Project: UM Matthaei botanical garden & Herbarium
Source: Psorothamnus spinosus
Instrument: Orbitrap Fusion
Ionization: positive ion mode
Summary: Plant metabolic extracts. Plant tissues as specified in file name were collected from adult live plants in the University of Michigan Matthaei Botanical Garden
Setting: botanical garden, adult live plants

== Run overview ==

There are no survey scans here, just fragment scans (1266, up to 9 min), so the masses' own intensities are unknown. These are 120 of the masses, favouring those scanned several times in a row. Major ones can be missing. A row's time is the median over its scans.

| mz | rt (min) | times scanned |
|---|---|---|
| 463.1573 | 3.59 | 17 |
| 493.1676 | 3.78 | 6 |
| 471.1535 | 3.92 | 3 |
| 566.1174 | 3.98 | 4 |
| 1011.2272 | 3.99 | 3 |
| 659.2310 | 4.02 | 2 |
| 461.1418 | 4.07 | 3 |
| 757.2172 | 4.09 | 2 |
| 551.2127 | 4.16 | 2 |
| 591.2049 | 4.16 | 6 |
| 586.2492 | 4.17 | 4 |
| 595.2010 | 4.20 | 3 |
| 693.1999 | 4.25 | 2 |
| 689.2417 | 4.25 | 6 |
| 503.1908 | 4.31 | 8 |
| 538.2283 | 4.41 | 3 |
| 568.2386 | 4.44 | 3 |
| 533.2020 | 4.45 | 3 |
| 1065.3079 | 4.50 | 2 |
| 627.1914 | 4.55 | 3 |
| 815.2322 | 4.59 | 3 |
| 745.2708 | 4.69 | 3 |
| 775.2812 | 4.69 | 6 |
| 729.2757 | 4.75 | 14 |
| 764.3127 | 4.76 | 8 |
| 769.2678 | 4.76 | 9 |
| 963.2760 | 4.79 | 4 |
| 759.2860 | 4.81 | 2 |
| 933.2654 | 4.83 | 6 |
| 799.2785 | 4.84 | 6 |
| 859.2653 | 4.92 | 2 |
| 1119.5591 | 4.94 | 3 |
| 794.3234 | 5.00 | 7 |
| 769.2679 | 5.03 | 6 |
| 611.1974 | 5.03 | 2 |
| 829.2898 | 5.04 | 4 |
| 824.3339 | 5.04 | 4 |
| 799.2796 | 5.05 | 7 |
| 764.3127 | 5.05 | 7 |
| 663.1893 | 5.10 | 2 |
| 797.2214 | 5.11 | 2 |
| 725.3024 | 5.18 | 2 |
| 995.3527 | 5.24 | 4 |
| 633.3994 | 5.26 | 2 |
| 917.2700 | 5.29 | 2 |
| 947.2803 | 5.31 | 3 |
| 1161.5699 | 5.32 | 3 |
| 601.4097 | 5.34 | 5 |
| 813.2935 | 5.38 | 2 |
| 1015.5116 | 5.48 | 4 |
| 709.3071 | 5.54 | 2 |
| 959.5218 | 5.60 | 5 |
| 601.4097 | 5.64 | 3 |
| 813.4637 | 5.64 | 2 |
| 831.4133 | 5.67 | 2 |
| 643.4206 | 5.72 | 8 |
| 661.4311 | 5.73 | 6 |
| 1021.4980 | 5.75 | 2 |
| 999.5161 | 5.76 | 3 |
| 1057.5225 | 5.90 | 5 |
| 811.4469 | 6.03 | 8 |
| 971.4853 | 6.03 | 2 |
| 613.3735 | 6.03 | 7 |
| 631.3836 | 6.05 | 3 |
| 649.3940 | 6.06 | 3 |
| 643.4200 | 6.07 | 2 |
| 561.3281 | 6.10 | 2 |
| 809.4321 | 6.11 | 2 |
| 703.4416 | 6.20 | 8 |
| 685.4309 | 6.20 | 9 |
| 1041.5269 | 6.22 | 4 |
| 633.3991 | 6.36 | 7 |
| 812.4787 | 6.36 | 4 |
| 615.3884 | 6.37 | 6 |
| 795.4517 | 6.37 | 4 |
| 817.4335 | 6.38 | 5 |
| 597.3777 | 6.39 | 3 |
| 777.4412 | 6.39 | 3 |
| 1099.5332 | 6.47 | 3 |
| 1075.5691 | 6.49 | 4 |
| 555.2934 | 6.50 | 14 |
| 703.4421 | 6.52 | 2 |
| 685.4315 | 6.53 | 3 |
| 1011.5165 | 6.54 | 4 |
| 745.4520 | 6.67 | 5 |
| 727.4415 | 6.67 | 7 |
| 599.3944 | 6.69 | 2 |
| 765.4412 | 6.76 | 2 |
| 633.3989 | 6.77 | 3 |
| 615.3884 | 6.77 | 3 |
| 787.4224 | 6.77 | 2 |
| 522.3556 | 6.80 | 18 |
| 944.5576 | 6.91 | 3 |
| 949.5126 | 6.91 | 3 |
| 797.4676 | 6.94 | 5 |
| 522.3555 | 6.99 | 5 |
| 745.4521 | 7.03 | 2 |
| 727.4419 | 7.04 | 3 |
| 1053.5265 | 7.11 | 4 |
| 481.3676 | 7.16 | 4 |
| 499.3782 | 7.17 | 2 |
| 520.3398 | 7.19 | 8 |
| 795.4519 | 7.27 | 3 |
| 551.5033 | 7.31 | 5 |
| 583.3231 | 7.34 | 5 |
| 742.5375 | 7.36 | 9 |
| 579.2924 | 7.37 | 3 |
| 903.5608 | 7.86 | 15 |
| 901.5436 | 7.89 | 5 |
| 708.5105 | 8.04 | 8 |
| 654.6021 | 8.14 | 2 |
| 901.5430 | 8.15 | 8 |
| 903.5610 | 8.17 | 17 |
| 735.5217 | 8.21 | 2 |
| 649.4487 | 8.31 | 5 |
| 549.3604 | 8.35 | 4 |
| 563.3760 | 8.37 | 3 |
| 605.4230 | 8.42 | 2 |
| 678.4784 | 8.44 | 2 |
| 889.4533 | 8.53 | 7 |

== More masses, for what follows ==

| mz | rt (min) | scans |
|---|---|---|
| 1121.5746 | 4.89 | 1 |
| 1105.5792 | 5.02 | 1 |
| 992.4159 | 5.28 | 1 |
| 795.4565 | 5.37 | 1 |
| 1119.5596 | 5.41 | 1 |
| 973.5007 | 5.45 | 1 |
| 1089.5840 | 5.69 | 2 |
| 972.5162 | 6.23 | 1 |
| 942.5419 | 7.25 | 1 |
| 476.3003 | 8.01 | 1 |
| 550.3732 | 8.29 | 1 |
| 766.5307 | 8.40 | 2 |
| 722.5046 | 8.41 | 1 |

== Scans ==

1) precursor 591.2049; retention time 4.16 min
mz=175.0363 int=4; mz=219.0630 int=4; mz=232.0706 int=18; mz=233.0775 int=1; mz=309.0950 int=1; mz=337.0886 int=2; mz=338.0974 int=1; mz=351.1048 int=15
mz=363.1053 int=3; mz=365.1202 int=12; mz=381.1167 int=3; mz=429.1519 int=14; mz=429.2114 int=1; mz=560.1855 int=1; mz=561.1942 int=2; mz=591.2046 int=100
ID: Tentatively Citrusin B, COc1cc(C(O)C(CO)Oc2c(OC)cc(C=CCO)cc2OC)ccc1OC1OC(CO)C(O)C(O)C1O or a related isomer (C27H36O13, [M+Na]+). Likely class: Lignan glycosides.
Annotated peaks:
591.2046 C27H36NaO13+ precursor
561.1942 C26H34NaO12+ (loss of CH2O)
429.1519 C21H26NaO8+ (loss of C6H10O5)
365.1202 C16H22NaO8+
363.1053 C16H20NaO8+
351.1048 C15H20NaO8+
337.0886 C14H18NaO8+
233.0775 C11H14NaO4+
232.0706 C11H13NaO4+•
219.0630 C10H12NaO4+
175.0363 C8H8NaO3+

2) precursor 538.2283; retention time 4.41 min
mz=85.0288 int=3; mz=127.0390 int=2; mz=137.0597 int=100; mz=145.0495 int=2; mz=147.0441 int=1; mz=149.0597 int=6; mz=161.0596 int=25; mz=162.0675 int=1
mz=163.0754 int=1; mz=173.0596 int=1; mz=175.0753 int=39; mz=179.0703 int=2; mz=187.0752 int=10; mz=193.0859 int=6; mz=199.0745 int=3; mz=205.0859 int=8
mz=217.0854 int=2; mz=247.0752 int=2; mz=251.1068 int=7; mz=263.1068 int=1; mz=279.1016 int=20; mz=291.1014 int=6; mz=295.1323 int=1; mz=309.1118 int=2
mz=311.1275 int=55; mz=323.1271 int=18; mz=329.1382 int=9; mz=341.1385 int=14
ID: Level 2: Dehydrodiconiferyl alcohol 4-O-beta-D-glucopyranoside | C26H32O11 | [M+NH4]+ | COc1cc(C2Oc3c(OC)cc(C=CCO)cc3C2CO)ccc1OC1OC(CO)C(O)C(O)C1O A positional isomer or stereoisomer could give the same spectrum. Belongs to 2-arylbenzofuran flavonoids.
Annotated peaks:
341.1385 C20H21O5+ (loss of C6H15NO6)
329.1382 C19H21O5+
311.1275 C19H19O4+
291.1014 C19H15O3+
279.1016 C18H15O3+
251.1068 C17H15O2+
247.0752 C17H11O2+
217.0854 C13H13O3+
205.0859 C12H13O3+
199.0745 C13H11O2+
193.0859 C11H13O3+
187.0752 C12H11O2+
175.0753 C11H11O2+
173.0596 C11H9O2+
161.0596 C10H9O2+
149.0597 C9H9O2+
147.0441 C9H7O2+
137.0597 C8H9O2+
85.0288 C4H5O2+

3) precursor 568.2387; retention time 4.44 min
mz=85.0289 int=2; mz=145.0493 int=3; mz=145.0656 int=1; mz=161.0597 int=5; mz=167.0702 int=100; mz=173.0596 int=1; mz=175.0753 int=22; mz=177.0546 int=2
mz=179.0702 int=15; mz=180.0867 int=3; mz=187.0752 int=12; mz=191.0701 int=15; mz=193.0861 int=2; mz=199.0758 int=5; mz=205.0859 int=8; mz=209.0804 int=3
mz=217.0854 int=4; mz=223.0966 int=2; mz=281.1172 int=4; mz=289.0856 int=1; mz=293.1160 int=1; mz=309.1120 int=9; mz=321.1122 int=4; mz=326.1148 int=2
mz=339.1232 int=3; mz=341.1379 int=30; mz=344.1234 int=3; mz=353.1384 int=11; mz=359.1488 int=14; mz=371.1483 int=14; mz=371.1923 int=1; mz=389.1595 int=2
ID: Tentatively Scorzonoside, COc1cc(C2Oc3c(OC)cc(C=CCO)cc3C2CO)cc(OC)c1OC1OC(CO)C(O)C(O)C1O or a related isomer (C27H34O12, [M+NH4]+). Likely class: 2-arylbenzofuran flavonoids.
Annotated peaks:
371.1483 C21H23O6+ (loss of C6H15NO6)
359.1488 C20H23O6+
341.1379 C20H21O5+
309.1120 C19H17O4+
281.1172 C18H17O3+
205.0859 C12H13O3+
199.0758 C13H11O2+
191.0701 C11H11O3+
187.0752 C12H11O2+
179.0702 C10H11O3+
175.0753 C11H11O2+
167.0702 C9H11O3+
161.0597 C10H9O2+
Chance of each structure for C27H34O12 [M+NH4]+:
13% Scorzonoside, COc1cc(C2Oc3c(OC)cc(C=CCO)cc3C2CO)cc(OC)c1OC1OC(CO)C(O)C(O)C1O
4% COc1cc(C2Oc3c(OC)cc(C=CCO)cc3C2COC2OC(CO)C(O)C(O)C2O)cc(OC)c1O
83% not listed

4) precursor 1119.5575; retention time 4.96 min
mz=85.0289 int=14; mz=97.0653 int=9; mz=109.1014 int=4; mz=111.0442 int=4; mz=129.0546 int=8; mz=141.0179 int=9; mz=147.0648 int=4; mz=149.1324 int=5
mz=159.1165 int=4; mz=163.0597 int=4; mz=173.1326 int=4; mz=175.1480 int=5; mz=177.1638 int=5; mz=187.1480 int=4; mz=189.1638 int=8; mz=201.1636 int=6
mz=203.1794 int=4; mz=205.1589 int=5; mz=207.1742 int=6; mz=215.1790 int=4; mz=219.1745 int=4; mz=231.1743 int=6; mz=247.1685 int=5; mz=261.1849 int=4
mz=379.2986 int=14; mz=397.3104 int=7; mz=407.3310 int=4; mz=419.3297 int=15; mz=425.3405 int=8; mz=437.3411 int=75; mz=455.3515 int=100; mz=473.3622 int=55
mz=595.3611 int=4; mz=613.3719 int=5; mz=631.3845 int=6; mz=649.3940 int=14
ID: Tentatively CC1OC(OC2C(OC3C(OC4CCC5(C)C(CCC6(C)C5CC=C5C7CC(C)(COC8OC(CO)C(O)C(O)C8O)CC(=O)C7(C)CCC56C)C4(C)CO)OC(C(=O)O)C(O)C3O)OC(CO)C(O)C2O)C(O)C(O)C1O or a related isomer (C54H86O24, [M+H]+). Likely class: Prenol lipids.
Annotated peaks:
649.3940 C36H57O10+
631.3845 C36H55O9+
473.3622 C30H49O4+
455.3515 C30H47O3+
437.3411 C30H45O2+
425.3405 C29H45O2+
419.3297 C30H43O+
407.3310 C29H43O+
397.3104 C27H41O2+
379.2986 C27H39O+
261.1849 C17H25O2+
247.1685 C16H23O2+
231.1743 C16H23O+
219.1745 C15H23O+
215.1790 C16H23+
207.1742 C14H23O+
205.1589 C14H21O+
201.1636 C15H21+
189.1638 C14H21+
187.1480 C14H19+
177.1638 C13H21+
175.1480 C13H19+
173.1326 C13H17+
149.1324 C11H17+
141.0179 C6H5O4+
129.0546 C6H9O3+
97.0653 C6H9O+
85.0289 C4H5O2+
Chance of each structure for C54H86O24 [M+H]+:
11% CC1OC(OC2C(OC3C(OC4CCC5(C)C(CCC6(C)C5CC=C5C7CC(C)(COC8OC(CO)C(O)C(O)C8O)CC(=O)C7(C)CCC56C)C4(C)CO)OC(C(=O)O)C(O)C3O)OC(CO)C(O)C2O)C(O)C(O)C1O
89% not listed

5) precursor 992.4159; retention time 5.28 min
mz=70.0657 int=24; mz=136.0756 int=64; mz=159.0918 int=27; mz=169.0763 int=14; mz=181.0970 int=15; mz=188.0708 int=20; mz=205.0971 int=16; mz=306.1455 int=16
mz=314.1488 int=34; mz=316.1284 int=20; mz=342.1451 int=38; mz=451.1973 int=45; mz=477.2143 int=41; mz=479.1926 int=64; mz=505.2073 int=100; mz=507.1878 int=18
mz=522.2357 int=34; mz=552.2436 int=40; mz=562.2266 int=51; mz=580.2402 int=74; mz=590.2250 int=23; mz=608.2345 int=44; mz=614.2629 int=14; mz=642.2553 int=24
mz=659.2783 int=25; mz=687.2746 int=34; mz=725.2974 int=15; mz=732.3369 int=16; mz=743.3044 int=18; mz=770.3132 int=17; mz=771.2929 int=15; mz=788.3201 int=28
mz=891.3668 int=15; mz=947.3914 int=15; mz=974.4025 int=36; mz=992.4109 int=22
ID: Putatively Legumenin (C50H57N9O13, [M+H]+): CC(C)C1NC(=O)C2NC(=O)C(Cc3ccc(O)cc3)NC(=O)C3CCCN3C(=O)C3CC(Oc4ccc(cc4)CC(NC1=O)C(=O)NC(C(C)O)C(=O)NC(C(=O)O)Cc1cn2c2ccccc12)C(=O)N3.
Annotated peaks:
992.4109 C50H58N9O13+ precursor
974.4025 C50H56N9O12+ (loss of H2O)
947.3914 C49H55N8O12+ (loss of CH3NO)
891.3668 C46H51N8O11+ (loss of C4H7NO2)
205.0971 C11H13N2O2+
188.0708 C11H10NO2+
181.0970 C9H13N2O2+
169.0763 C11H9N2+
159.0918 C10H11N2+ tryptophan immonium
136.0756 C8H10NO+ tyrosine immonium
70.0657 C4H8N+ pyrrolinium (proline/pyrrolidine immonium)

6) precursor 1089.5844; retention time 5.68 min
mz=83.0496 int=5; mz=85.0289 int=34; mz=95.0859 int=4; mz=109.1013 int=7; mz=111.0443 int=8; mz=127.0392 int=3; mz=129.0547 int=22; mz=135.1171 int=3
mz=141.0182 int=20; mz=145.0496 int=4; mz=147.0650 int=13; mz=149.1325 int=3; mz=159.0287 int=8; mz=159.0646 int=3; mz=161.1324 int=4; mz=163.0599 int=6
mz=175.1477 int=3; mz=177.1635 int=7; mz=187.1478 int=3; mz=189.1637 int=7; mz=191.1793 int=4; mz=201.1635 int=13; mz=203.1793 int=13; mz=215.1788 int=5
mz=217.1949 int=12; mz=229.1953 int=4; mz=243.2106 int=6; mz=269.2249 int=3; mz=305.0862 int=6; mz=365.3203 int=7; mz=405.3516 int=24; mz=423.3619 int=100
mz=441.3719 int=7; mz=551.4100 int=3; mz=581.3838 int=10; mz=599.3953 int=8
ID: Tentatively CC1OC(OC2C(OC3C(OC4CCC5(C)C(CCC6(C)C5CC=C5C7CC(C)(C)CC(OC8OC(C)C(O)C(O)C8O)C7(C)CCC56C)C4(C)CO)OC(C(=O)O)C(O)C3O)OC(CO)C(O)C2O)C(O)C(O)C1O or a related isomer (C54H88O22, [M+H]+).
Annotated peaks:
599.3953 C36H55O7+
441.3719 C30H49O2+
423.3619 C30H47O+
405.3516 C30H45+
365.3203 C27H41+
305.0862 C12H17O9+
243.2106 C18H27+
229.1953 C17H25+
217.1949 C16H25+
215.1788 C16H23+
203.1793 C15H23+
201.1635 C15H21+
191.1793 C14H23+
189.1637 C14H21+
177.1635 C13H21+
163.0599 C6H11O5+
159.0287 C6H7O5+
147.0650 C6H11O4+
141.0182 C6H5O4+
129.0547 C6H9O3+
111.0443 C6H7O2+
109.1013 C8H13+
95.0859 C7H11+
85.0289 C4H5O2+
83.0496 C5H7O+

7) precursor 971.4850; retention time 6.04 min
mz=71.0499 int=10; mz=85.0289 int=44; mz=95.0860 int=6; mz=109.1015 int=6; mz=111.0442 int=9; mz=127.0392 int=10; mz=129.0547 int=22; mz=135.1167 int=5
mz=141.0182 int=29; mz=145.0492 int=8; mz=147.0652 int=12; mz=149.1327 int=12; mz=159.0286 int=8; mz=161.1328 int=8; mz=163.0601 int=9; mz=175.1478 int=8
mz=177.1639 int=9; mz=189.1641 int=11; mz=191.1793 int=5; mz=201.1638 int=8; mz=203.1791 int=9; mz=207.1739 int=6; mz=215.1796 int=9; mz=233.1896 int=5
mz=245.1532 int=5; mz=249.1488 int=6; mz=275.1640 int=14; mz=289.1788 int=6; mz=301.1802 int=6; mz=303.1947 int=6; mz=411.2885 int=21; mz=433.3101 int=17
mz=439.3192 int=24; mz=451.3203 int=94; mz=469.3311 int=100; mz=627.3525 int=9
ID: Tentatively CC1OC(OC2C(OC3C(OC4CCC5(C)C(CCC6(C)C5CC=C5C7CC(C)(C(=O)O)CC(=O)C7(C)CCC56C)C4(C)CO)OC(C(=O)O)C(O)C3O)OC(CO)C(O)C2O)C(O)C(O)C1O or a related isomer (C48H74O20, [M+H]+).
Annotated peaks:
627.3525 C36H51O9+
469.3311 C30H45O4+
451.3203 C30H43O3+
439.3192 C29H43O3+
433.3101 C30H41O2+
411.2885 C27H39O3+
303.1947 C19H27O3+
301.1802 C19H25O3+
289.1788 C18H25O3+
275.1640 C17H23O3+
249.1488 C15H21O3+
245.1532 C16H21O2+
233.1896 C16H25O+
215.1796 C16H23+
207.1739 C14H23O+
203.1791 C15H23+
201.1638 C15H21+
191.1793 C14H23+
189.1641 C14H21+
177.1639 C13H21+
175.1478 C13H19+
163.0601 C6H11O5+
161.1328 C12H17+
159.0286 C6H7O5+
149.1327 C11H17+
147.0652 C6H11O4+
145.0492 C6H9O4+
141.0182 C6H5O4+
135.1167 C10H15+
129.0547 C6H9O3+
127.0392 C6H7O3+
111.0442 C6H7O2+
109.1015 C8H13+
95.0860 C7H11+
85.0289 C4H5O2+
71.0499 C4H7O+

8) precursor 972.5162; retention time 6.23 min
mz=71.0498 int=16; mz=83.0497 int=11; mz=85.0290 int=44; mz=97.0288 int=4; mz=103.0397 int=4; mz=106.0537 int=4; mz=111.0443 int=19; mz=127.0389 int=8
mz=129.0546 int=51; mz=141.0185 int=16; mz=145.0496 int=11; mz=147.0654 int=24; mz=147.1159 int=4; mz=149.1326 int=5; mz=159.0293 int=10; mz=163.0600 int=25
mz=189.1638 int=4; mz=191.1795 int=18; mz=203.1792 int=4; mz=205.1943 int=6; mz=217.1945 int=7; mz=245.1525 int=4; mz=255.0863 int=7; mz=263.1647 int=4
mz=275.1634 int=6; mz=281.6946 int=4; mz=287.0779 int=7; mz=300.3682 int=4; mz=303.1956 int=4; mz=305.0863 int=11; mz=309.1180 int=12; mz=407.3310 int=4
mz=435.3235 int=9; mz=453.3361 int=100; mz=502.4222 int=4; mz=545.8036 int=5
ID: Tentatively CC1OC(OC2C(OC3C(OC4CCC5(C)C(CCC6(C)C5CC=C5C7CC(C)(C(=O)O)CC(=O)C7(C)CCC56C)C4(C)C)OC(C(=O)O)C(O)C3O)OC(CO)C(O)C2O)C(O)C(O)C1O or a related isomer (C48H74O19, [M+NH4]+). Another ion of the same compound would help confirm this.
Annotated peaks:
453.3361 C30H45O3+
407.3310 C29H43O+
309.1180 C12H21O9+
305.0863 C12H17O9+
303.1956 C19H27O3+
287.0779 C12H15O8+
275.1634 C17H23O3+
263.1647 C16H23O3+
255.0863 C12H15O6+
217.1945 C16H25+
205.1943 C15H25+
203.1792 C15H23+
191.1795 C14H23+
163.0600 C6H11O5+
159.0293 C6H7O5+
149.1326 C11H17+
147.0654 C6H11O4+
145.0496 C6H9O4+
141.0185 C6H5O4+
129.0546 C6H9O3+
127.0389 C6H7O3+
111.0443 C6H7O2+
85.0290 C4H5O2+
83.0497 C5H7O+
71.0498 C4H7O+

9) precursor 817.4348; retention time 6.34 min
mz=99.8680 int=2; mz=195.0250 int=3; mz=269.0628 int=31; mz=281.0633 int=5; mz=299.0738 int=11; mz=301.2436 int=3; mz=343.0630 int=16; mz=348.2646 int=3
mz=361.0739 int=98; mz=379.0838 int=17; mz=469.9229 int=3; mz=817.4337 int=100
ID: Zingibroside R1, CC1(C)CCC2(C(=O)O)CCC3(C)C(=CCC4C5(C)CCC(OC6OC(C(=O)O)C(O)C(O)C6OC6OC(CO)C(O)C(O)C6O)C(C)(C)C5CCC43C)C2C1 or a close isomer (C42H66O14, [M+Na]+).
Annotated peaks:
817.4337 C42H66NaO14+ precursor
379.0838 C12H20NaO12+
361.0739 C12H18NaO11+
343.0630 C12H16NaO10+
299.0738 C11H16NaO8+
281.0633 C11H14NaO7+
269.0628 C10H14NaO7+
Chance of each structure for C42H66O14 [M+Na]+:
28% Zingibroside R1, CC1(C)CCC2(C(=O)O)CCC3(C)C(=CCC4C5(C)CCC(OC6OC(C(=O)O)C(O)C(O)C6OC6OC(CO)C(O)C(O)C6O)C(C)(C)C5CCC43C)C2C1
6% CC1(C)CC(=O)C2(C)CCC3(C)C(=CCC4C5(C)CCC(OC6OC(C(=O)O)C(O)C(O)C6OC6OC(CO)C(O)C(O)C6O)C(C)(CO)C5CCC43C)C2C1
6% Calendulaglycoside E, CC1(C)CCC2(C(=O)O)CCC3(C)C(=CCC4C5(C)CCC(OC6OC(C(=O)O)C(OC7OC(CO)C(O)C(O)C7O)C(O)C6O)C(C)(C)C5CCC43C)C2C1
4% CC1(C)CCC2(C(=O)O)CCC3(C)C(=CCC4C5(C)CCC(OC6OC(C(=O)O)C(O)C(OC7OC(CO)C(O)C(O)C7O)C6O)C(C)(C)C5CCC43C)C2C1
56% not listed

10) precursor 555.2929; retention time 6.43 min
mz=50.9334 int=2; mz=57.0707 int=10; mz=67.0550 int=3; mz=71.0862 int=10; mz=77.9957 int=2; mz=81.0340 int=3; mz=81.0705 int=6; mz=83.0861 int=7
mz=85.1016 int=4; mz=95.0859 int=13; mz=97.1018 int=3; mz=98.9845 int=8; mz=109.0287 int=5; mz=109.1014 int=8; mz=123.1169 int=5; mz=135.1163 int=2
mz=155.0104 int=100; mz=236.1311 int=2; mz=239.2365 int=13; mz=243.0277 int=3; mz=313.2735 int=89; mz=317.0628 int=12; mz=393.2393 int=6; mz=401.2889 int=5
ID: Tentatively the lipid LPI 16:0 (C25H49O12P, [M+H-H2O]+).
Annotated peaks:
401.2889 C22H41O6+ (loss of C3H7O5P)
393.2393 C19H38O6P+ (loss of C6H10O5)
317.0628 C9H18O10P+
313.2735 C19H37O3+
239.2365 C16H31O+
155.0104 C3H8O5P+
123.1169 C9H15+
109.1014 C8H13+
109.0287 C6H5O2+
98.9845 H4O4P+
95.0859 C7H11+
85.1016 C6H13+
83.0861 C6H11+
81.0705 C6H9+
71.0862 C5H11+
57.0707 C4H9+

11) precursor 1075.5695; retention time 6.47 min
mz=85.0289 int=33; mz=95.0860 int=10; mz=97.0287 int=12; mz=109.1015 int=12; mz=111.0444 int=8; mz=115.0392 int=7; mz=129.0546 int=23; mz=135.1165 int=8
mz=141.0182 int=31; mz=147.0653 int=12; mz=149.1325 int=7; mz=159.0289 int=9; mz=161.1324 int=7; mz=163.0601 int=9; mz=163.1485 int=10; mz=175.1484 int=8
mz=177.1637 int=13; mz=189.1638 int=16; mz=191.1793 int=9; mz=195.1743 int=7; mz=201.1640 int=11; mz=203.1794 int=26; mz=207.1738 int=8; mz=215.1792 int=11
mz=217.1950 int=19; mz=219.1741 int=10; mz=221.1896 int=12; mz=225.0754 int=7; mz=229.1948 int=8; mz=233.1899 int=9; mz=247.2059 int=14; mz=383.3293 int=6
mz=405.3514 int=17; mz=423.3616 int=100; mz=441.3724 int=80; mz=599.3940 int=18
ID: Likely CC1OC(OC2CC(C)(C)CC3C4=CCC5C6(C)CCC(OC7OC(C(=O)O)C(O)C(O)C7OC7OC(CO)C(O)C(O)C7OC7OCC(O)C(O)C7O)C(C)(CO)C6CCC5(C)C4(C)CCC23C)C(O)C(O)C1O or a close isomer (C53H86O22, [M+H]+).
Annotated peaks:
599.3940 C36H55O7+
441.3724 C30H49O2+
423.3616 C30H47O+
405.3514 C30H45+
383.3293 C27H43O+
247.2059 C17H27O+
233.1899 C16H25O+
229.1948 C17H25+
225.0754 C11H13O5+
221.1896 C15H25O+
219.1741 C15H23O+
217.1950 C16H25+
215.1792 C16H23+
207.1738 C14H23O+
203.1794 C15H23+
201.1640 C15H21+
195.1743 C13H23O+
191.1793 C14H23+
189.1638 C14H21+
177.1637 C13H21+
175.1484 C13H19+
163.1485 C12H19+
163.0601 C6H11O5+
161.1324 C12H17+
159.0289 C6H7O5+
149.1325 C11H17+
147.0653 C6H11O4+
141.0182 C6H5O4+
135.1165 C10H15+
129.0546 C6H9O3+
115.0392 C5H7O3+
111.0444 C6H7O2+
109.1015 C8H13+
97.0287 C5H5O2+
95.0860 C7H11+
85.0289 C4H5O2+

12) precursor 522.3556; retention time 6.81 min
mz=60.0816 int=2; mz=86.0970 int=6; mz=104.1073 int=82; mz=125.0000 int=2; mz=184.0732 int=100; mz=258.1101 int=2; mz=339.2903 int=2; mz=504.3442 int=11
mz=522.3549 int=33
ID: LPC 18:1, C26H52NO7P, [M+H]+; lysophosphatidylcholine by its class-specific fragments. Double-bond position and branching are not determined.
Annotated peaks:
522.3549 C26H53NO7P+ precursor
504.3442 C26H51NO6P+ (loss of H2O)
184.0732 C5H15NO4P+
104.1073 C5H14NO+
86.0970 C5H12N+

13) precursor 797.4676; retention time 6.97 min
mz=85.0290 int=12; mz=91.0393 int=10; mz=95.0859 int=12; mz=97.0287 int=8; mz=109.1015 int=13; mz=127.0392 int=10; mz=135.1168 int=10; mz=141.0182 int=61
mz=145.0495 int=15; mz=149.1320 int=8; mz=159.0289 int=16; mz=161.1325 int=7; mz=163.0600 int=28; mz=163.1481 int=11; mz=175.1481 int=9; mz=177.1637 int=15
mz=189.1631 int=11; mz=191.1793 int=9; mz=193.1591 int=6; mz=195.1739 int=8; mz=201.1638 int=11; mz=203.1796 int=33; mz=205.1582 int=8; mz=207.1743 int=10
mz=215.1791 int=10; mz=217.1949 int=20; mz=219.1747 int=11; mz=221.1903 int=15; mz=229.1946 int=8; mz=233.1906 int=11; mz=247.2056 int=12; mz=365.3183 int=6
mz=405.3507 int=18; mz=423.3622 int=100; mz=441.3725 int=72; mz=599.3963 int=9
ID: Tentatively Soyasaponin III, CC1(C)CC(O)C2(C)CCC3(C)C(=CCC4C5(C)CCC(OC6OC(C(=O)O)C(O)C(O)C6OC6OC(CO)C(O)C(O)C6O)C(C)(CO)C5CCC43C)C2C1 or a related isomer (C42H68O14, [M+H]+). Likely class: Prenol lipids.
Annotated peaks:
599.3963 C36H55O7+ (loss of C6H14O7)
441.3725 C30H49O2+
423.3622 C30H47O+
405.3507 C30H45+
247.2056 C17H27O+
233.1906 C16H25O+
229.1946 C17H25+
221.1903 C15H25O+
219.1747 C15H23O+
217.1949 C16H25+
215.1791 C16H23+
207.1743 C14H23O+
205.1582 C14H21O+
203.1796 C15H23+
201.1638 C15H21+
195.1739 C13H23O+
193.1591 C13H21O+
191.1793 C14H23+
189.1631 C14H21+
177.1637 C13H21+
175.1481 C13H19+
163.1481 C12H19+
163.0600 C6H11O5+
161.1325 C12H17+
159.0289 C6H7O5+
149.1320 C11H17+
145.0495 C6H9O4+
141.0182 C6H5O4+
135.1168 C10H15+
127.0392 C6H7O3+
109.1015 C8H13+
97.0287 C5H5O2+
95.0859 C7H11+
91.0393 C3H7O3+
85.0290 C4H5O2+

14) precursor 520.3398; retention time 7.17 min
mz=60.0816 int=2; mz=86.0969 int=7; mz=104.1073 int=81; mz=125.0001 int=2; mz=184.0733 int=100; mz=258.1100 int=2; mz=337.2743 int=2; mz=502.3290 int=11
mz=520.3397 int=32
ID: [M+H]+ of LPC 18:2, C26H50NO7P (rule-based lipid annotation). Double-bond position and branching are not determined.
Annotated peaks:
520.3397 C26H51NO7P+ precursor
502.3290 C26H49NO6P+ (loss of H2O)
184.0733 C5H15NO4P+
104.1073 C5H14NO+
86.0969 C5H12N+

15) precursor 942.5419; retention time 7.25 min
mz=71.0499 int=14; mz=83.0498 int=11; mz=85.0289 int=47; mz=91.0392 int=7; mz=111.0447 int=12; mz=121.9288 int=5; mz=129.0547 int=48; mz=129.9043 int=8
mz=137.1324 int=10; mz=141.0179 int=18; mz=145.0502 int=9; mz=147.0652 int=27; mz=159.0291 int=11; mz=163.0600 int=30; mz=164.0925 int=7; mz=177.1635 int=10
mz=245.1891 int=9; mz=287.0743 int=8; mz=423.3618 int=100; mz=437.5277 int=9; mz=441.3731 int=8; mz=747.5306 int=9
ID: Tentatively CC1OC(OC2C(OC3C(OC4CCC5(C)C(CCC6(C)C5CC=C5C7CC(C)(C)CC(=O)C7(C)CCC56C)C4(C)C)OC(C(=O)O)C(O)C3O)OC(CO)C(O)C2O)C(O)C(O)C1O or a related isomer (C48H76O17, [M+NH4]+). Likely class: Organooxygen compounds.
Annotated peaks:
441.3731 C30H49O2+
423.3618 C30H47O+
245.1891 C17H25O+
177.1635 C13H21+
164.0925 C6H14NO4+
163.0600 C6H11O5+
159.0291 C6H7O5+
147.0652 C6H11O4+
145.0502 C6H9O4+
141.0179 C6H5O4+
137.1324 C10H17+
129.0547 C6H9O3+
111.0447 C6H7O2+
91.0392 C3H7O3+
85.0289 C4H5O2+
83.0498 C5H7O+
71.0499 C4H7O+
Chance of each structure for C48H76O17 [M+NH4]+:
30% CC1OC(OC2C(OC3C(OC4CCC5(C)C(CCC6(C)C5CC=C5C7CC(C)(C)CC(=O)C7(C)CCC56C)C4(C)C)OC(C(=O)O)C(O)C3O)OC(CO)C(O)C2O)C(O)C(O)C1O
70% not listed

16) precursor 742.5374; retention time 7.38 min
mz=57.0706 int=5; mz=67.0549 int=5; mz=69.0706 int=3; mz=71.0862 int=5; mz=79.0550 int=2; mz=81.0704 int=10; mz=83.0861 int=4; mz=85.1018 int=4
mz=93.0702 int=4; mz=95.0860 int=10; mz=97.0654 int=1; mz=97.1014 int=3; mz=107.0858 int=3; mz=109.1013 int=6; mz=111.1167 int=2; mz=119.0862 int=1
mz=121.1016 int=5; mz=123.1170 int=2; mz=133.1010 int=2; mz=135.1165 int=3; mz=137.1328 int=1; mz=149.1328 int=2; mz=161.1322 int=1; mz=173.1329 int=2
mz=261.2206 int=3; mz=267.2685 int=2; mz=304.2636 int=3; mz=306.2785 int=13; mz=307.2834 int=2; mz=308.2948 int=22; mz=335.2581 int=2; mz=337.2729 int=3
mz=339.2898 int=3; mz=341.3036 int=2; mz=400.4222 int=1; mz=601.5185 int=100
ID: Level 3: PE 36:3 | C41H76NO8P | [M+H]+. Only the total of carbons and double bonds is known.
Annotated peaks:
601.5185 C39H69O4+ (loss of C2H8NO4P)
308.2948 C20H38NO+
306.2785 C20H36NO+
121.1016 C9H13+
109.1013 C8H13+
95.0860 C7H11+
85.1018 C6H13+
81.0704 C6H9+
71.0862 C5H11+
67.0549 C5H7+
57.0706 C4H9+

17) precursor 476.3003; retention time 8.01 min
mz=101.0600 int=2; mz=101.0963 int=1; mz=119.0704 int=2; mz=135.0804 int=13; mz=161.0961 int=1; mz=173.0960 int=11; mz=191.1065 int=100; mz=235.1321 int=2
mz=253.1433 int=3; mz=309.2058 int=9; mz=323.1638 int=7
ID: Likely CCCCOCCOCC(O)COc1ccc(C(C)(C)c2ccc(OCC3CO3)cc2)cc1 (C27H38O6, [M+NH4]+). Likely class: Benzene and substituted derivatives.
Annotated peaks:
309.2058 C18H29O4+ (loss of C9H13NO2)
191.1065 C12H15O2+
173.0960 C12H13O+
135.0804 C9H11O+
Chance of each structure for C27H38O6 [M+NH4]+:
78% CCCCOCCOCC(O)COc1ccc(C(C)(C)c2ccc(OCC3CO3)cc2)cc1
22% not listed

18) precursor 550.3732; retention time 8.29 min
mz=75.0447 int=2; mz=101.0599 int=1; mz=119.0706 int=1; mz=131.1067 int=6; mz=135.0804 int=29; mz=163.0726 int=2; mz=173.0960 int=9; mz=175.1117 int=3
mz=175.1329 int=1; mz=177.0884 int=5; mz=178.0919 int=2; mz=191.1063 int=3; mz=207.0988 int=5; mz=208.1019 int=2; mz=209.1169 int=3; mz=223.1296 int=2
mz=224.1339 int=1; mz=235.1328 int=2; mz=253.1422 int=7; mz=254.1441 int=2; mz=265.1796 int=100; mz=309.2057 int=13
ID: [M+NH4]+ of C31H48O7; best candidate, uncertain: CCCCOCCOCC(O)COc1ccc(C(C)(C)c2ccc(OCC(O)COCCCC)cc2)cc1. Likely class: Benzene and substituted derivatives.
Annotated peaks:
309.2057 C18H29O4+
265.1796 C16H25O3+
173.0960 C12H13O+
135.0804 C9H11O+
131.1067 C7H15O2+
Chance of each structure for C31H48O7 [M+NH4]+:
65% CCCCOCCOCC(O)COc1ccc(C(C)(C)c2ccc(OCC(O)COCCCC)cc2)cc1
3% CC(C)COCCOCC(O)COc1ccc(C(C)(C)c2ccc(OCC(O)COCC(C)C)cc2)cc1 (in silico)
32% not listed

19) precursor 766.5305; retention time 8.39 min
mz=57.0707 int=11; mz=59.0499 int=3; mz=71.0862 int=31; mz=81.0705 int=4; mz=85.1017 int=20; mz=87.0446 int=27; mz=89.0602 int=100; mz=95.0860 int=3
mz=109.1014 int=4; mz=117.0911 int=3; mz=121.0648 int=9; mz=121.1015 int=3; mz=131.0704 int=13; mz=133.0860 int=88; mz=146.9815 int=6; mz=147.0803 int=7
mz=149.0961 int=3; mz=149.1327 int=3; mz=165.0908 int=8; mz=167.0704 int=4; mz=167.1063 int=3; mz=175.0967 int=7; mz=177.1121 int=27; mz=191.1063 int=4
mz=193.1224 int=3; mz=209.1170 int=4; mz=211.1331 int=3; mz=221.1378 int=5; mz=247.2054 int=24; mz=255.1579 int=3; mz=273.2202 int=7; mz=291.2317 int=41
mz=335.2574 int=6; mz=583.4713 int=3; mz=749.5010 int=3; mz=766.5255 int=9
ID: Tentatively CCCCCCCCCc1ccc(OCCOCCOCCOCCOCCOCCOCCOCCOCCOCCOCCOCCO)cc1 or a related isomer (C39H72O13, [M+NH4]+).
Annotated peaks:
766.5255 C39H76NO13+ precursor
335.2574 C21H35O3+
291.2317 C19H31O2+
273.2202 C19H29O+
247.2054 C17H27O+
221.1378 C10H21O5+
209.1170 C12H17O3+
177.1121 C8H17O4+
175.0967 C8H15O4+
165.0908 C10H13O2+
147.0803 C10H11O+
133.0860 C6H13O3+
131.0704 C6H11O3+
121.0648 C8H9O+
89.0602 C4H9O2+
87.0446 C4H7O2+
85.1017 C6H13+
71.0862 C5H11+
57.0707 C4H9+
Chance of each structure for C39H72O13 [M+NH4]+:
33% CCCCCCCCCc1ccc(OCCOCCOCCOCCOCCOCCOCCOCCOCCOCCOCCOCCO)cc1
4% CCCCCCC(C)(C)c1ccc(OCCOCCOCCOCCOCCOCCOCCOCCOCCOCCOCCOCCO)cc1
63% not listed

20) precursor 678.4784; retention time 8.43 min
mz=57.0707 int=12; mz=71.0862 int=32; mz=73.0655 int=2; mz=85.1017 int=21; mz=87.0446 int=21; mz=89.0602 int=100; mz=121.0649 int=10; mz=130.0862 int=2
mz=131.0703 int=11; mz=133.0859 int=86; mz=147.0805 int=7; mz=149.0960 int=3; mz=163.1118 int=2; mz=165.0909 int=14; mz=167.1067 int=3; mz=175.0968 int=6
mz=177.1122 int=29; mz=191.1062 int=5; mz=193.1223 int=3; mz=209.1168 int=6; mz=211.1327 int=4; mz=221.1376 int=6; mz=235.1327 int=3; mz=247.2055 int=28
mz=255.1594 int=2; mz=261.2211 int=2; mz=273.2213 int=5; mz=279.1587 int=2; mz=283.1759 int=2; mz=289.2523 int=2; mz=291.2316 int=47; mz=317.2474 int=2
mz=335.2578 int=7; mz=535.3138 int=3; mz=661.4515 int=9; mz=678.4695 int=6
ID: Tentatively CCCCCCCCCc1ccc(OCCOCCOCCOCCOCCOCCOCCOCCOCCOCCO)cc1 or a related isomer (C35H64O11, [M+NH4]+). Likely class: Phenol ethers.
Annotated peaks:
661.4515 C35H65O11+ (loss of NH3)
335.2578 C21H35O3+
291.2316 C19H31O2+
273.2213 C19H29O+
247.2055 C17H27O+
221.1376 C10H21O5+
209.1168 C12H17O3+
191.1062 C12H15O2+
177.1122 C8H17O4+
175.0968 C8H15O4+
165.0909 C10H13O2+
147.0805 C10H11O+
133.0859 C6H13O3+
131.0703 C6H11O3+
121.0649 C8H9O+
89.0602 C4H9O2+
87.0446 C4H7O2+
85.1017 C6H13+
71.0862 C5H11+
57.0707 C4H9+
Chance of each structure for C35H64O11 [M+NH4]+:
18% CCCCCCCCCc1ccc(OCCOCCOCCOCCOCCOCCOCCOCCOCCOCCO)cc1
14% CCCCCCC(C)(C)c1ccc(OCCOCCOCCOCCOCCOCCOCCOCCOCCOCCO)cc1
6% CC(C)CC(C)CC(C)c1ccc(OCCOCCOCCOCCOCCOCCOCCOCCOCCOCCO)cc1
62% not listed

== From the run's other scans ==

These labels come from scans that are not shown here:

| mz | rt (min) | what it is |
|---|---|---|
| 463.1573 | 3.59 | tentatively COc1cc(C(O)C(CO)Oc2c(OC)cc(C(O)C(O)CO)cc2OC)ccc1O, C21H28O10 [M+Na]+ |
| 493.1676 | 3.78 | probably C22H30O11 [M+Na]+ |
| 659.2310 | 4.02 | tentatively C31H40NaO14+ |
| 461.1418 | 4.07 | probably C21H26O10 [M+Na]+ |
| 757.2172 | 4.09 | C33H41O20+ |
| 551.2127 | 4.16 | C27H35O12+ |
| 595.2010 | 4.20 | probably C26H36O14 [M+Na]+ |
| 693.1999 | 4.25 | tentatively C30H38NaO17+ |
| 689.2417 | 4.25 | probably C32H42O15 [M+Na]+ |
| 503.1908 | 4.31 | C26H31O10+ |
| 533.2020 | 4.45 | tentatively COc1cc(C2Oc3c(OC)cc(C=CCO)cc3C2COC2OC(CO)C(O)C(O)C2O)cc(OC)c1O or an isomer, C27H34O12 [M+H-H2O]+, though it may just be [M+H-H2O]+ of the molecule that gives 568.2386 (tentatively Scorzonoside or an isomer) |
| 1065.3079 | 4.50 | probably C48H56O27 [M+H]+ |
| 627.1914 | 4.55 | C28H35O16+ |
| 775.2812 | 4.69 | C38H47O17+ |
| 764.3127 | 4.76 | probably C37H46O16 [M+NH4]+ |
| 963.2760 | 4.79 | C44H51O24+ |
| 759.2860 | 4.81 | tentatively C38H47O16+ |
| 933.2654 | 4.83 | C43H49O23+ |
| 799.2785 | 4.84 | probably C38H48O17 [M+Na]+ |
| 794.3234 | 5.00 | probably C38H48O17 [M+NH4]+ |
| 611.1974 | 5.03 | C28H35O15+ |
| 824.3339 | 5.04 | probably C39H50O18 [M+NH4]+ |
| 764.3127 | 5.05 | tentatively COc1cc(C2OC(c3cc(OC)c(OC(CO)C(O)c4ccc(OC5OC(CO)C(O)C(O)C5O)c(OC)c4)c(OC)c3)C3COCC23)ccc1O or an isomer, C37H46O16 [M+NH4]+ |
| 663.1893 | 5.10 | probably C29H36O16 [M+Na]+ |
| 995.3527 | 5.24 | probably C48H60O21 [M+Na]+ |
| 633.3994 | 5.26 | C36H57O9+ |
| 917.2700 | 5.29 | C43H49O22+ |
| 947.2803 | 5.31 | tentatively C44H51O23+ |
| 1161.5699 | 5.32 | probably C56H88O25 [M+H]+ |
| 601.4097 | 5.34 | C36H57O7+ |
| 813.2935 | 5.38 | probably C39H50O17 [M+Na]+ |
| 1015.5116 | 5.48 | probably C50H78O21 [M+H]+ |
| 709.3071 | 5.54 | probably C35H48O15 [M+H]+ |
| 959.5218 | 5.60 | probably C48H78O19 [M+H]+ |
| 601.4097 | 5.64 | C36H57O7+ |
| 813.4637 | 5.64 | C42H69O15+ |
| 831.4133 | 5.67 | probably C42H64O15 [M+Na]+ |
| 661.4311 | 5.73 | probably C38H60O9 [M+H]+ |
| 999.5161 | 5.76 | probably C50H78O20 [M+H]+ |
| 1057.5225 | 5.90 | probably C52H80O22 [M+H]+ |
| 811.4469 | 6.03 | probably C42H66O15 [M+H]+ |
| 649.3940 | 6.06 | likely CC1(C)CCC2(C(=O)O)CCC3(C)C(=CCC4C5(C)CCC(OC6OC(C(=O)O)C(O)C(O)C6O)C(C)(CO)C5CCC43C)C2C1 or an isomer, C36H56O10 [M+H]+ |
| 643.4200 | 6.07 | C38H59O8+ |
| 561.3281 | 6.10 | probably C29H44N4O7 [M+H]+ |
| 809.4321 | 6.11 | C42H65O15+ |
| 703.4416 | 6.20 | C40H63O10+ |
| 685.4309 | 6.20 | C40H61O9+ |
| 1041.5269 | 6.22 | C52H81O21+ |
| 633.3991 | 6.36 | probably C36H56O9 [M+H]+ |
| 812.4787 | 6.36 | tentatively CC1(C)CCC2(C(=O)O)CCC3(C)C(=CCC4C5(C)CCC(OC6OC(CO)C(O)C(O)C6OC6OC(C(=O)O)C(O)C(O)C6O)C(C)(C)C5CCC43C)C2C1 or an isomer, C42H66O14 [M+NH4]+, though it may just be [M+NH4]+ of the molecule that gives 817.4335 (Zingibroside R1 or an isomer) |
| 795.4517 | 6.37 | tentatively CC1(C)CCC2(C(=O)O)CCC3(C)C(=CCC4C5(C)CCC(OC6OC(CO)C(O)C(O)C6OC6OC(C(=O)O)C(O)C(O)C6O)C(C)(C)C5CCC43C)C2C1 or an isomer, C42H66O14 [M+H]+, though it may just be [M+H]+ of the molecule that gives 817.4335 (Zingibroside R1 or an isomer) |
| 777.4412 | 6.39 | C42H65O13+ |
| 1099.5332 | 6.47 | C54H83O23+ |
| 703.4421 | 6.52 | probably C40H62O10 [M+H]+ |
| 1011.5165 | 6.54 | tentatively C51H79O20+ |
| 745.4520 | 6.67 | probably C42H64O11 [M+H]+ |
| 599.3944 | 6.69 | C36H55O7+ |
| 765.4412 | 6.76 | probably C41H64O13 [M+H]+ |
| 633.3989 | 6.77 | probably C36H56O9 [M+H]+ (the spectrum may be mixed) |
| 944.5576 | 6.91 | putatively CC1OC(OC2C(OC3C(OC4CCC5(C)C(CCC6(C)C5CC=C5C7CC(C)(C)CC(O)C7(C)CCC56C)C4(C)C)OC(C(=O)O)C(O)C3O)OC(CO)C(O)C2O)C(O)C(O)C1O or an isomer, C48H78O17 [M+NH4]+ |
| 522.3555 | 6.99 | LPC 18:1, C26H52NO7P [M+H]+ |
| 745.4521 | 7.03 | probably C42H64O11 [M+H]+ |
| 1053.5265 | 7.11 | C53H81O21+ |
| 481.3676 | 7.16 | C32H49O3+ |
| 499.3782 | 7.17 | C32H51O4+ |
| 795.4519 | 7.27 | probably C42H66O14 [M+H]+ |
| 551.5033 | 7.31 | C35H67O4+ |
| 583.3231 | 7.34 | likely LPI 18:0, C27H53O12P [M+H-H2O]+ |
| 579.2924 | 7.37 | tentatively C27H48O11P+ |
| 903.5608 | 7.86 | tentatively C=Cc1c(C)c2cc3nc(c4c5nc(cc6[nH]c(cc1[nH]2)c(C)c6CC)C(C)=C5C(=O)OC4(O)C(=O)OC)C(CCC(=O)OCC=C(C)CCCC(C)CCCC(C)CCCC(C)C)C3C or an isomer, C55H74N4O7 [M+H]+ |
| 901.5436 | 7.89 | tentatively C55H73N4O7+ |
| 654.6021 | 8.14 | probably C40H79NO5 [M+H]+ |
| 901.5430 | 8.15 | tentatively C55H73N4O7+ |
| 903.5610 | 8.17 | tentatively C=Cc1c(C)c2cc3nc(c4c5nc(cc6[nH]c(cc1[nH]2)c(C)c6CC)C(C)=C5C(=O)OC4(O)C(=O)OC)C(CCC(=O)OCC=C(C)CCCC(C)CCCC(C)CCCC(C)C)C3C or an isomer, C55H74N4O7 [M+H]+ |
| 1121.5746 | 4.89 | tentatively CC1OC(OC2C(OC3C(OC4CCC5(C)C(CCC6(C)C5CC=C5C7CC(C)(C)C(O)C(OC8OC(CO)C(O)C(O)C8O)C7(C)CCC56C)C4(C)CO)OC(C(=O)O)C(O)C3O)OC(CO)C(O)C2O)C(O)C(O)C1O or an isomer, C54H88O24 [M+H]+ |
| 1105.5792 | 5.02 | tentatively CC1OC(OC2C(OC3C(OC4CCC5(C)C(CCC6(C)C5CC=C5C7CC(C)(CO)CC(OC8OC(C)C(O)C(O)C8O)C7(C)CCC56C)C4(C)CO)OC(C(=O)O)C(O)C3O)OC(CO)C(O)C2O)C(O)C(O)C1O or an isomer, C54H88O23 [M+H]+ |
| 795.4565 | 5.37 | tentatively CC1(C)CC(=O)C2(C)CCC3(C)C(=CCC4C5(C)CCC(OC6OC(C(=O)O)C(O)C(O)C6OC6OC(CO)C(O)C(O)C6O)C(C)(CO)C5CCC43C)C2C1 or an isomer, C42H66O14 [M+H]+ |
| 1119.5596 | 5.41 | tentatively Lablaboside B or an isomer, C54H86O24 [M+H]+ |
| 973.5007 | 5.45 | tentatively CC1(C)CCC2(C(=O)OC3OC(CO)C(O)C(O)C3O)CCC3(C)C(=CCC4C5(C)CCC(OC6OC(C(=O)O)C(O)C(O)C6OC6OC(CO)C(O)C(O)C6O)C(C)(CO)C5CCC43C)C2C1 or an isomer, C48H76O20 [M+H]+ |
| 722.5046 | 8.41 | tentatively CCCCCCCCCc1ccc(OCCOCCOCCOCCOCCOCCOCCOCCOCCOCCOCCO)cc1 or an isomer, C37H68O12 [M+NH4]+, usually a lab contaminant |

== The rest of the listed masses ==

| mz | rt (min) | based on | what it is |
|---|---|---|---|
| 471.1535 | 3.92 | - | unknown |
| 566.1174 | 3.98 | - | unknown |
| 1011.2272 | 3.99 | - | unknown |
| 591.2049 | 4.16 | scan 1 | tentatively Citrusin B or an isomer, C27H36O13 [M+Na]+ |
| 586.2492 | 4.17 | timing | probably [M+NH4]+ of the molecule that gives 591.2049 (tentatively Citrusin B or an isomer) |
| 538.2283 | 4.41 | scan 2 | putatively Dehydrodiconiferyl alcohol 4-O-beta-D-glucopyranoside or an isomer, C26H32O11 [M+NH4]+ |
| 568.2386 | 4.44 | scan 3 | tentatively Scorzonoside or an isomer, C27H34O12 [M+NH4]+ |
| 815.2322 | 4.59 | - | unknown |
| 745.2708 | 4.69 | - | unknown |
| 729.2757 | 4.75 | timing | probably [M+H-H2O]+ of the molecule that gives 764.3127 (C37H46O16) |
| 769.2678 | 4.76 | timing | probably [M+Na]+ of the molecule that gives 764.3127 (C37H46O16) |
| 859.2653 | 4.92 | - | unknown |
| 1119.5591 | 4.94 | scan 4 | tentatively CC1OC(OC2C(OC3C(OC4CCC5(C)C(CCC6(C)C5CC=C5C7CC(C)(COC8OC(CO)C(O)C(O)C8O)CC(=O)C7(C)CCC56C)C4(C)CO)OC(C(=O)O)C(O)C3O)OC(CO)C(O)C2O)C(O)C(O)C1O or an isomer, C54H86O24 [M+H]+ |
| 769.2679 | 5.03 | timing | probably [M+Na]+ of the molecule that gives 764.3127 (C37H46O16) |
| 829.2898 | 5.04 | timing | probably [M+Na]+ of the molecule that gives 824.3339 (C39H50O18) |
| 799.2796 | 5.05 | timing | probably [M+Na]+ of the molecule that gives 794.3234 (C38H48O17) |
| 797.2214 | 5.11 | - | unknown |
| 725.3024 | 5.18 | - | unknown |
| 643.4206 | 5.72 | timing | probably [M+H-H2O]+ of the molecule that gives 661.4311 (C38H60O9) |
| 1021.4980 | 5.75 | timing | probably [M+Na]+ of the molecule that gives 999.5161 (C50H78O20) |
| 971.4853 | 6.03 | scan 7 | tentatively CC1OC(OC2C(OC3C(OC4CCC5(C)C(CCC6(C)C5CC=C5C7CC(C)(C(=O)O)CC(=O)C7(C)CCC56C)C4(C)CO)OC(C(=O)O)C(O)C3O)OC(CO)C(O)C2O)C(O)C(O)C1O or an isomer, C48H74O20 [M+H]+ |
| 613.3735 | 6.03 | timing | probably [M+H-2H2O]+ of the molecule that gives 649.3940 (C36H56O10) |
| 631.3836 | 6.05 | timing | probably [M+H-H2O]+ of the molecule that gives 649.3940 (C36H56O10) |
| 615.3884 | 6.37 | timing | probably [M+H-H2O]+ of the molecule that gives 633.3991 (C36H56O9) |
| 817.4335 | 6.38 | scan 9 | Zingibroside R1 or an isomer, C42H66O14 [M+Na]+ |
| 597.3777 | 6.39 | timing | probably [M+H-2H2O]+ of the molecule that gives 633.3991 (C36H56O9) |
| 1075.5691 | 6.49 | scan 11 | likely CC1OC(OC2CC(C)(C)CC3C4=CCC5C6(C)CCC(OC7OC(C(=O)O)C(O)C(O)C7OC7OC(CO)C(O)C(O)C7OC7OCC(O)C(O)C7O)C(C)(CO)C6CCC5(C)C4(C)CCC23C)C(O)C(O)C1O or an isomer, C53H86O22 [M+H]+ |
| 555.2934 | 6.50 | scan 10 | tentatively LPI 16:0, C25H49O12P [M+H-H2O]+ |
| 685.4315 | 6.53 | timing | probably [M+H-H2O]+ of the molecule that gives 703.4421 (C40H62O10) |
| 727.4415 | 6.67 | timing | probably [M+H-H2O]+ of the molecule that gives 745.4520 (C42H64O11) |
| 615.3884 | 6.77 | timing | probably [M+H-H2O]+ of the molecule that gives 633.3989 (C36H56O9) |
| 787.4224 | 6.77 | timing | probably [M+Na]+ of the molecule that gives 765.4412 (C41H64O13) |
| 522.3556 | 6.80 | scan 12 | LPC 18:1, C26H52NO7P [M+H]+ |
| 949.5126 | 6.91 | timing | probably [M+Na]+ of the molecule that gives 944.5576 (C48H78O17) |
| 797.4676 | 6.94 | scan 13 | tentatively Soyasaponin III or an isomer, C42H68O14 [M+H]+ |
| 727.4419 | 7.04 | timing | probably [M+H-H2O]+ of the molecule that gives 745.4521 (C42H64O11) |
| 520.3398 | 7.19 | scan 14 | LPC 18:2, C26H50NO7P [M+H]+ |
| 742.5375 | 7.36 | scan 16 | PE 36:3, C41H76NO8P [M+H]+ |
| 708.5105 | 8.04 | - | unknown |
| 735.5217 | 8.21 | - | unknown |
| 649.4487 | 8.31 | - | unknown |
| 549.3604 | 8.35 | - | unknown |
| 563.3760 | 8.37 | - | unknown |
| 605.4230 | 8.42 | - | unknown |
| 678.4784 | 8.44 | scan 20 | tentatively CCCCCCCCCc1ccc(OCCOCCOCCOCCOCCOCCOCCOCCOCCOCCO)cc1 or an isomer, C35H64O11 [M+NH4]+, usually a lab contaminant |
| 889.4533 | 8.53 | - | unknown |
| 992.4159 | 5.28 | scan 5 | putatively Legumenin, C50H57N9O13 [M+H]+ |
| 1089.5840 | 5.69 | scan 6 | tentatively CC1OC(OC2C(OC3C(OC4CCC5(C)C(CCC6(C)C5CC=C5C7CC(C)(C)CC(OC8OC(C)C(O)C(O)C8O)C7(C)CCC56C)C4(C)CO)OC(C(=O)O)C(O)C3O)OC(CO)C(O)C2O)C(O)C(O)C1O or an isomer, C54H88O22 [M+H]+ |
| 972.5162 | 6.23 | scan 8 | tentatively CC1OC(OC2C(OC3C(OC4CCC5(C)C(CCC6(C)C5CC=C5C7CC(C)(C(=O)O)CC(=O)C7(C)CCC56C)C4(C)C)OC(C(=O)O)C(O)C3O)OC(CO)C(O)C2O)C(O)C(O)C1O or an isomer, C48H74O19 [M+NH4]+ |
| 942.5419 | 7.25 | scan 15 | tentatively CC1OC(OC2C(OC3C(OC4CCC5(C)C(CCC6(C)C5CC=C5C7CC(C)(C)CC(=O)C7(C)CCC56C)C4(C)C)OC(C(=O)O)C(O)C3O)OC(CO)C(O)C2O)C(O)C(O)C1O or an isomer, C48H76O17 [M+NH4]+ |
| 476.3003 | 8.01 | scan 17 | likely CCCCOCCOCC(O)COc1ccc(C(C)(C)c2ccc(OCC3CO3)cc2)cc1, C27H38O6 [M+NH4]+, usually a lab contaminant |
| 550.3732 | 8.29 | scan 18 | tentatively CCCCOCCOCC(O)COc1ccc(C(C)(C)c2ccc(OCC(O)COCCCC)cc2)cc1, C31H48O7 [M+NH4]+, usually a lab contaminant |
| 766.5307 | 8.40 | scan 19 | tentatively CCCCCCCCCc1ccc(OCCOCCOCCOCCOCCOCCOCCOCCOCCOCCOCCOCCO)cc1 or an isomer, C39H72O13 [M+NH4]+, usually a lab contaminant |

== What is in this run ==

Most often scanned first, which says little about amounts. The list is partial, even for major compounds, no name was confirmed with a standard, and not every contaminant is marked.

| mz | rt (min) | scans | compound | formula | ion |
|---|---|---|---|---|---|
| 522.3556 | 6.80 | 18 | LPC 18:1 | C26H52NO7P | [M+H]+ |
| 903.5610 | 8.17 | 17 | tentatively C=Cc1c(C)c2cc3nc(c4c5nc(cc6[nH]c(cc1[nH]2)c(C)c6CC)C(C)=C5C(=O)OC4(O)C(=O)OC)C(CCC(=O)OCC=C(C)CCCC(C)CCCC(C)CCCC(C)C)C3C or an isomer | C55H74N4O7 | [M+H]+ |
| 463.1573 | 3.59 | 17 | tentatively COc1cc(C(O)C(CO)Oc2c(OC)cc(C(O)C(O)CO)cc2OC)ccc1O | C21H28O10 | [M+Na]+ |
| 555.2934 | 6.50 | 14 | tentatively LPI 16:0 | C25H49O12P | [M+H-H2O]+ |
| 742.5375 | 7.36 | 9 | PE 36:3 | C41H76NO8P | [M+H]+ |
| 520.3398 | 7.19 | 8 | LPC 18:2 | C26H50NO7P | [M+H]+ |
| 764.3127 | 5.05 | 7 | tentatively COc1cc(C2OC(c3cc(OC)c(OC(CO)C(O)c4ccc(OC5OC(CO)C(O)C(O)C5O)c(OC)c4)c(OC)c3)C3COCC23)ccc1O or an isomer | C37H46O16 | [M+NH4]+ |
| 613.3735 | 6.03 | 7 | likely CC1(C)CCC2(C(=O)O)CCC3(C)C(=CCC4C5(C)CCC(OC6OC(C(=O)O)C(O)C(O)C6O)C(C)(CO)C5CCC43C)C2C1 or an isomer | C36H56O10 | probably [M+H-2H2O]+ |
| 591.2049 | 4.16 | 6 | tentatively Citrusin B or an isomer | C27H36O13 | [M+Na]+ |
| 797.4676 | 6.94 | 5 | tentatively Soyasaponin III or an isomer | C42H68O14 | [M+H]+ |
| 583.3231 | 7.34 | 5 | likely LPI 18:0 | C27H53O12P | [M+H-H2O]+ |
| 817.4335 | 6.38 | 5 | Zingibroside R1 or an isomer | C42H66O14 | [M+Na]+ |
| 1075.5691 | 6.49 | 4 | likely CC1OC(OC2CC(C)(C)CC3C4=CCC5C6(C)CCC(OC7OC(C(=O)O)C(O)C(O)C7OC7OC(CO)C(O)C(O)C7OC7OCC(O)C(O)C7O)C(C)(CO)C6CCC5(C)C4(C)CCC23C)C(O)C(O)C1O or an isomer | C53H86O22 | [M+H]+ |
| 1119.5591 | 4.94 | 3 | tentatively CC1OC(OC2C(OC3C(OC4CCC5(C)C(CCC6(C)C5CC=C5C7CC(C)(COC8OC(CO)C(O)C(O)C8O)CC(=O)C7(C)CCC56C)C4(C)CO)OC(C(=O)O)C(O)C3O)OC(CO)C(O)C2O)C(O)C(O)C1O or an isomer | C54H86O24 | [M+H]+ |
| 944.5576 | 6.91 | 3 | putatively CC1OC(OC2C(OC3C(OC4CCC5(C)C(CCC6(C)C5CC=C5C7CC(C)(C)CC(O)C7(C)CCC56C)C4(C)C)OC(C(=O)O)C(O)C3O)OC(CO)C(O)C2O)C(O)C(O)C1O or an isomer | C48H78O17 | [M+NH4]+ |
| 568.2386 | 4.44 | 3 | tentatively Scorzonoside or an isomer | C27H34O12 | [M+NH4]+ |
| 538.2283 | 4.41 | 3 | putatively Dehydrodiconiferyl alcohol 4-O-beta-D-glucopyranoside or an isomer | C26H32O11 | [M+NH4]+ |
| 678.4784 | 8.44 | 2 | tentatively CCCCCCCCCc1ccc(OCCOCCOCCOCCOCCOCCOCCOCCOCCOCCO)cc1 or an isomer, usually a lab contaminant | C35H64O11 | [M+NH4]+ |
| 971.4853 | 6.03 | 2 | tentatively CC1OC(OC2C(OC3C(OC4CCC5(C)C(CCC6(C)C5CC=C5C7CC(C)(C(=O)O)CC(=O)C7(C)CCC56C)C4(C)CO)OC(C(=O)O)C(O)C3O)OC(CO)C(O)C2O)C(O)C(O)C1O or an isomer | C48H74O20 | [M+H]+ |
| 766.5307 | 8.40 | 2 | tentatively CCCCCCCCCc1ccc(OCCOCCOCCOCCOCCOCCOCCOCCOCCOCCOCCOCCO)cc1 or an isomer, usually a lab contaminant | C39H72O13 | [M+NH4]+ |
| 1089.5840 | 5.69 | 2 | tentatively CC1OC(OC2C(OC3C(OC4CCC5(C)C(CCC6(C)C5CC=C5C7CC(C)(C)CC(OC8OC(C)C(O)C(O)C8O)C7(C)CCC56C)C4(C)CO)OC(C(=O)O)C(O)C3O)OC(CO)C(O)C2O)C(O)C(O)C1O or an isomer | C54H88O22 | [M+H]+ |
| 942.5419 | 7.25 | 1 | tentatively CC1OC(OC2C(OC3C(OC4CCC5(C)C(CCC6(C)C5CC=C5C7CC(C)(C)CC(=O)C7(C)CCC56C)C4(C)C)OC(C(=O)O)C(O)C3O)OC(CO)C(O)C2O)C(O)C(O)C1O or an isomer | C48H76O17 | [M+NH4]+ |
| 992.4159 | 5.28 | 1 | putatively Legumenin | C50H57N9O13 | [M+H]+ |
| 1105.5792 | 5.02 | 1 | tentatively CC1OC(OC2C(OC3C(OC4CCC5(C)C(CCC6(C)C5CC=C5C7CC(C)(CO)CC(OC8OC(C)C(O)C(O)C8O)C7(C)CCC56C)C4(C)CO)OC(C(=O)O)C(O)C3O)OC(CO)C(O)C2O)C(O)C(O)C1O or an isomer | C54H88O23 | [M+H]+ |
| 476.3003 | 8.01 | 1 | likely CCCCOCCOCC(O)COc1ccc(C(C)(C)c2ccc(OCC3CO3)cc2)cc1, usually a lab contaminant | C27H38O6 | [M+NH4]+ |
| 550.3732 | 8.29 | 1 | tentatively CCCCOCCOCC(O)COc1ccc(C(C)(C)c2ccc(OCC(O)COCCCC)cc2)cc1, usually a lab contaminant | C31H48O7 | [M+NH4]+ |
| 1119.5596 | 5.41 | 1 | tentatively Lablaboside B or an isomer | C54H86O24 | [M+H]+ |
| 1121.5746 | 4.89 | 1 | tentatively CC1OC(OC2C(OC3C(OC4CCC5(C)C(CCC6(C)C5CC=C5C7CC(C)(C)C(O)C(OC8OC(CO)C(O)C(O)C8O)C7(C)CCC56C)C4(C)CO)OC(C(=O)O)C(O)C3O)OC(CO)C(O)C2O)C(O)C(O)C1O or an isomer | C54H88O24 | [M+H]+ |
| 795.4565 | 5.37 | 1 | tentatively CC1(C)CC(=O)C2(C)CCC3(C)C(=CCC4C5(C)CCC(OC6OC(C(=O)O)C(O)C(O)C6OC6OC(CO)C(O)C(O)C6O)C(C)(CO)C5CCC43C)C2C1 or an isomer | C42H66O14 | [M+H]+ |
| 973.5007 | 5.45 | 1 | tentatively CC1(C)CCC2(C(=O)OC3OC(CO)C(O)C(O)C3O)CCC3(C)C(=CCC4C5(C)CCC(OC6OC(C(=O)O)C(O)C(O)C6OC6OC(CO)C(O)C(O)C6O)C(C)(CO)C5CCC43C)C2C1 or an isomer | C48H76O20 | [M+H]+ |
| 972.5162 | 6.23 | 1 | tentatively CC1OC(OC2C(OC3C(OC4CCC5(C)C(CCC6(C)C5CC=C5C7CC(C)(C(=O)O)CC(=O)C7(C)CCC56C)C4(C)C)OC(C(=O)O)C(O)C3O)OC(CO)C(O)C2O)C(O)C(O)C1O or an isomer | C48H74O19 | [M+NH4]+ |
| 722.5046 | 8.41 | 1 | tentatively CCCCCCCCCc1ccc(OCCOCCOCCOCCOCCOCCOCCOCCOCCOCCOCCO)cc1 or an isomer, usually a lab contaminant | C37H68O12 | [M+NH4]+ |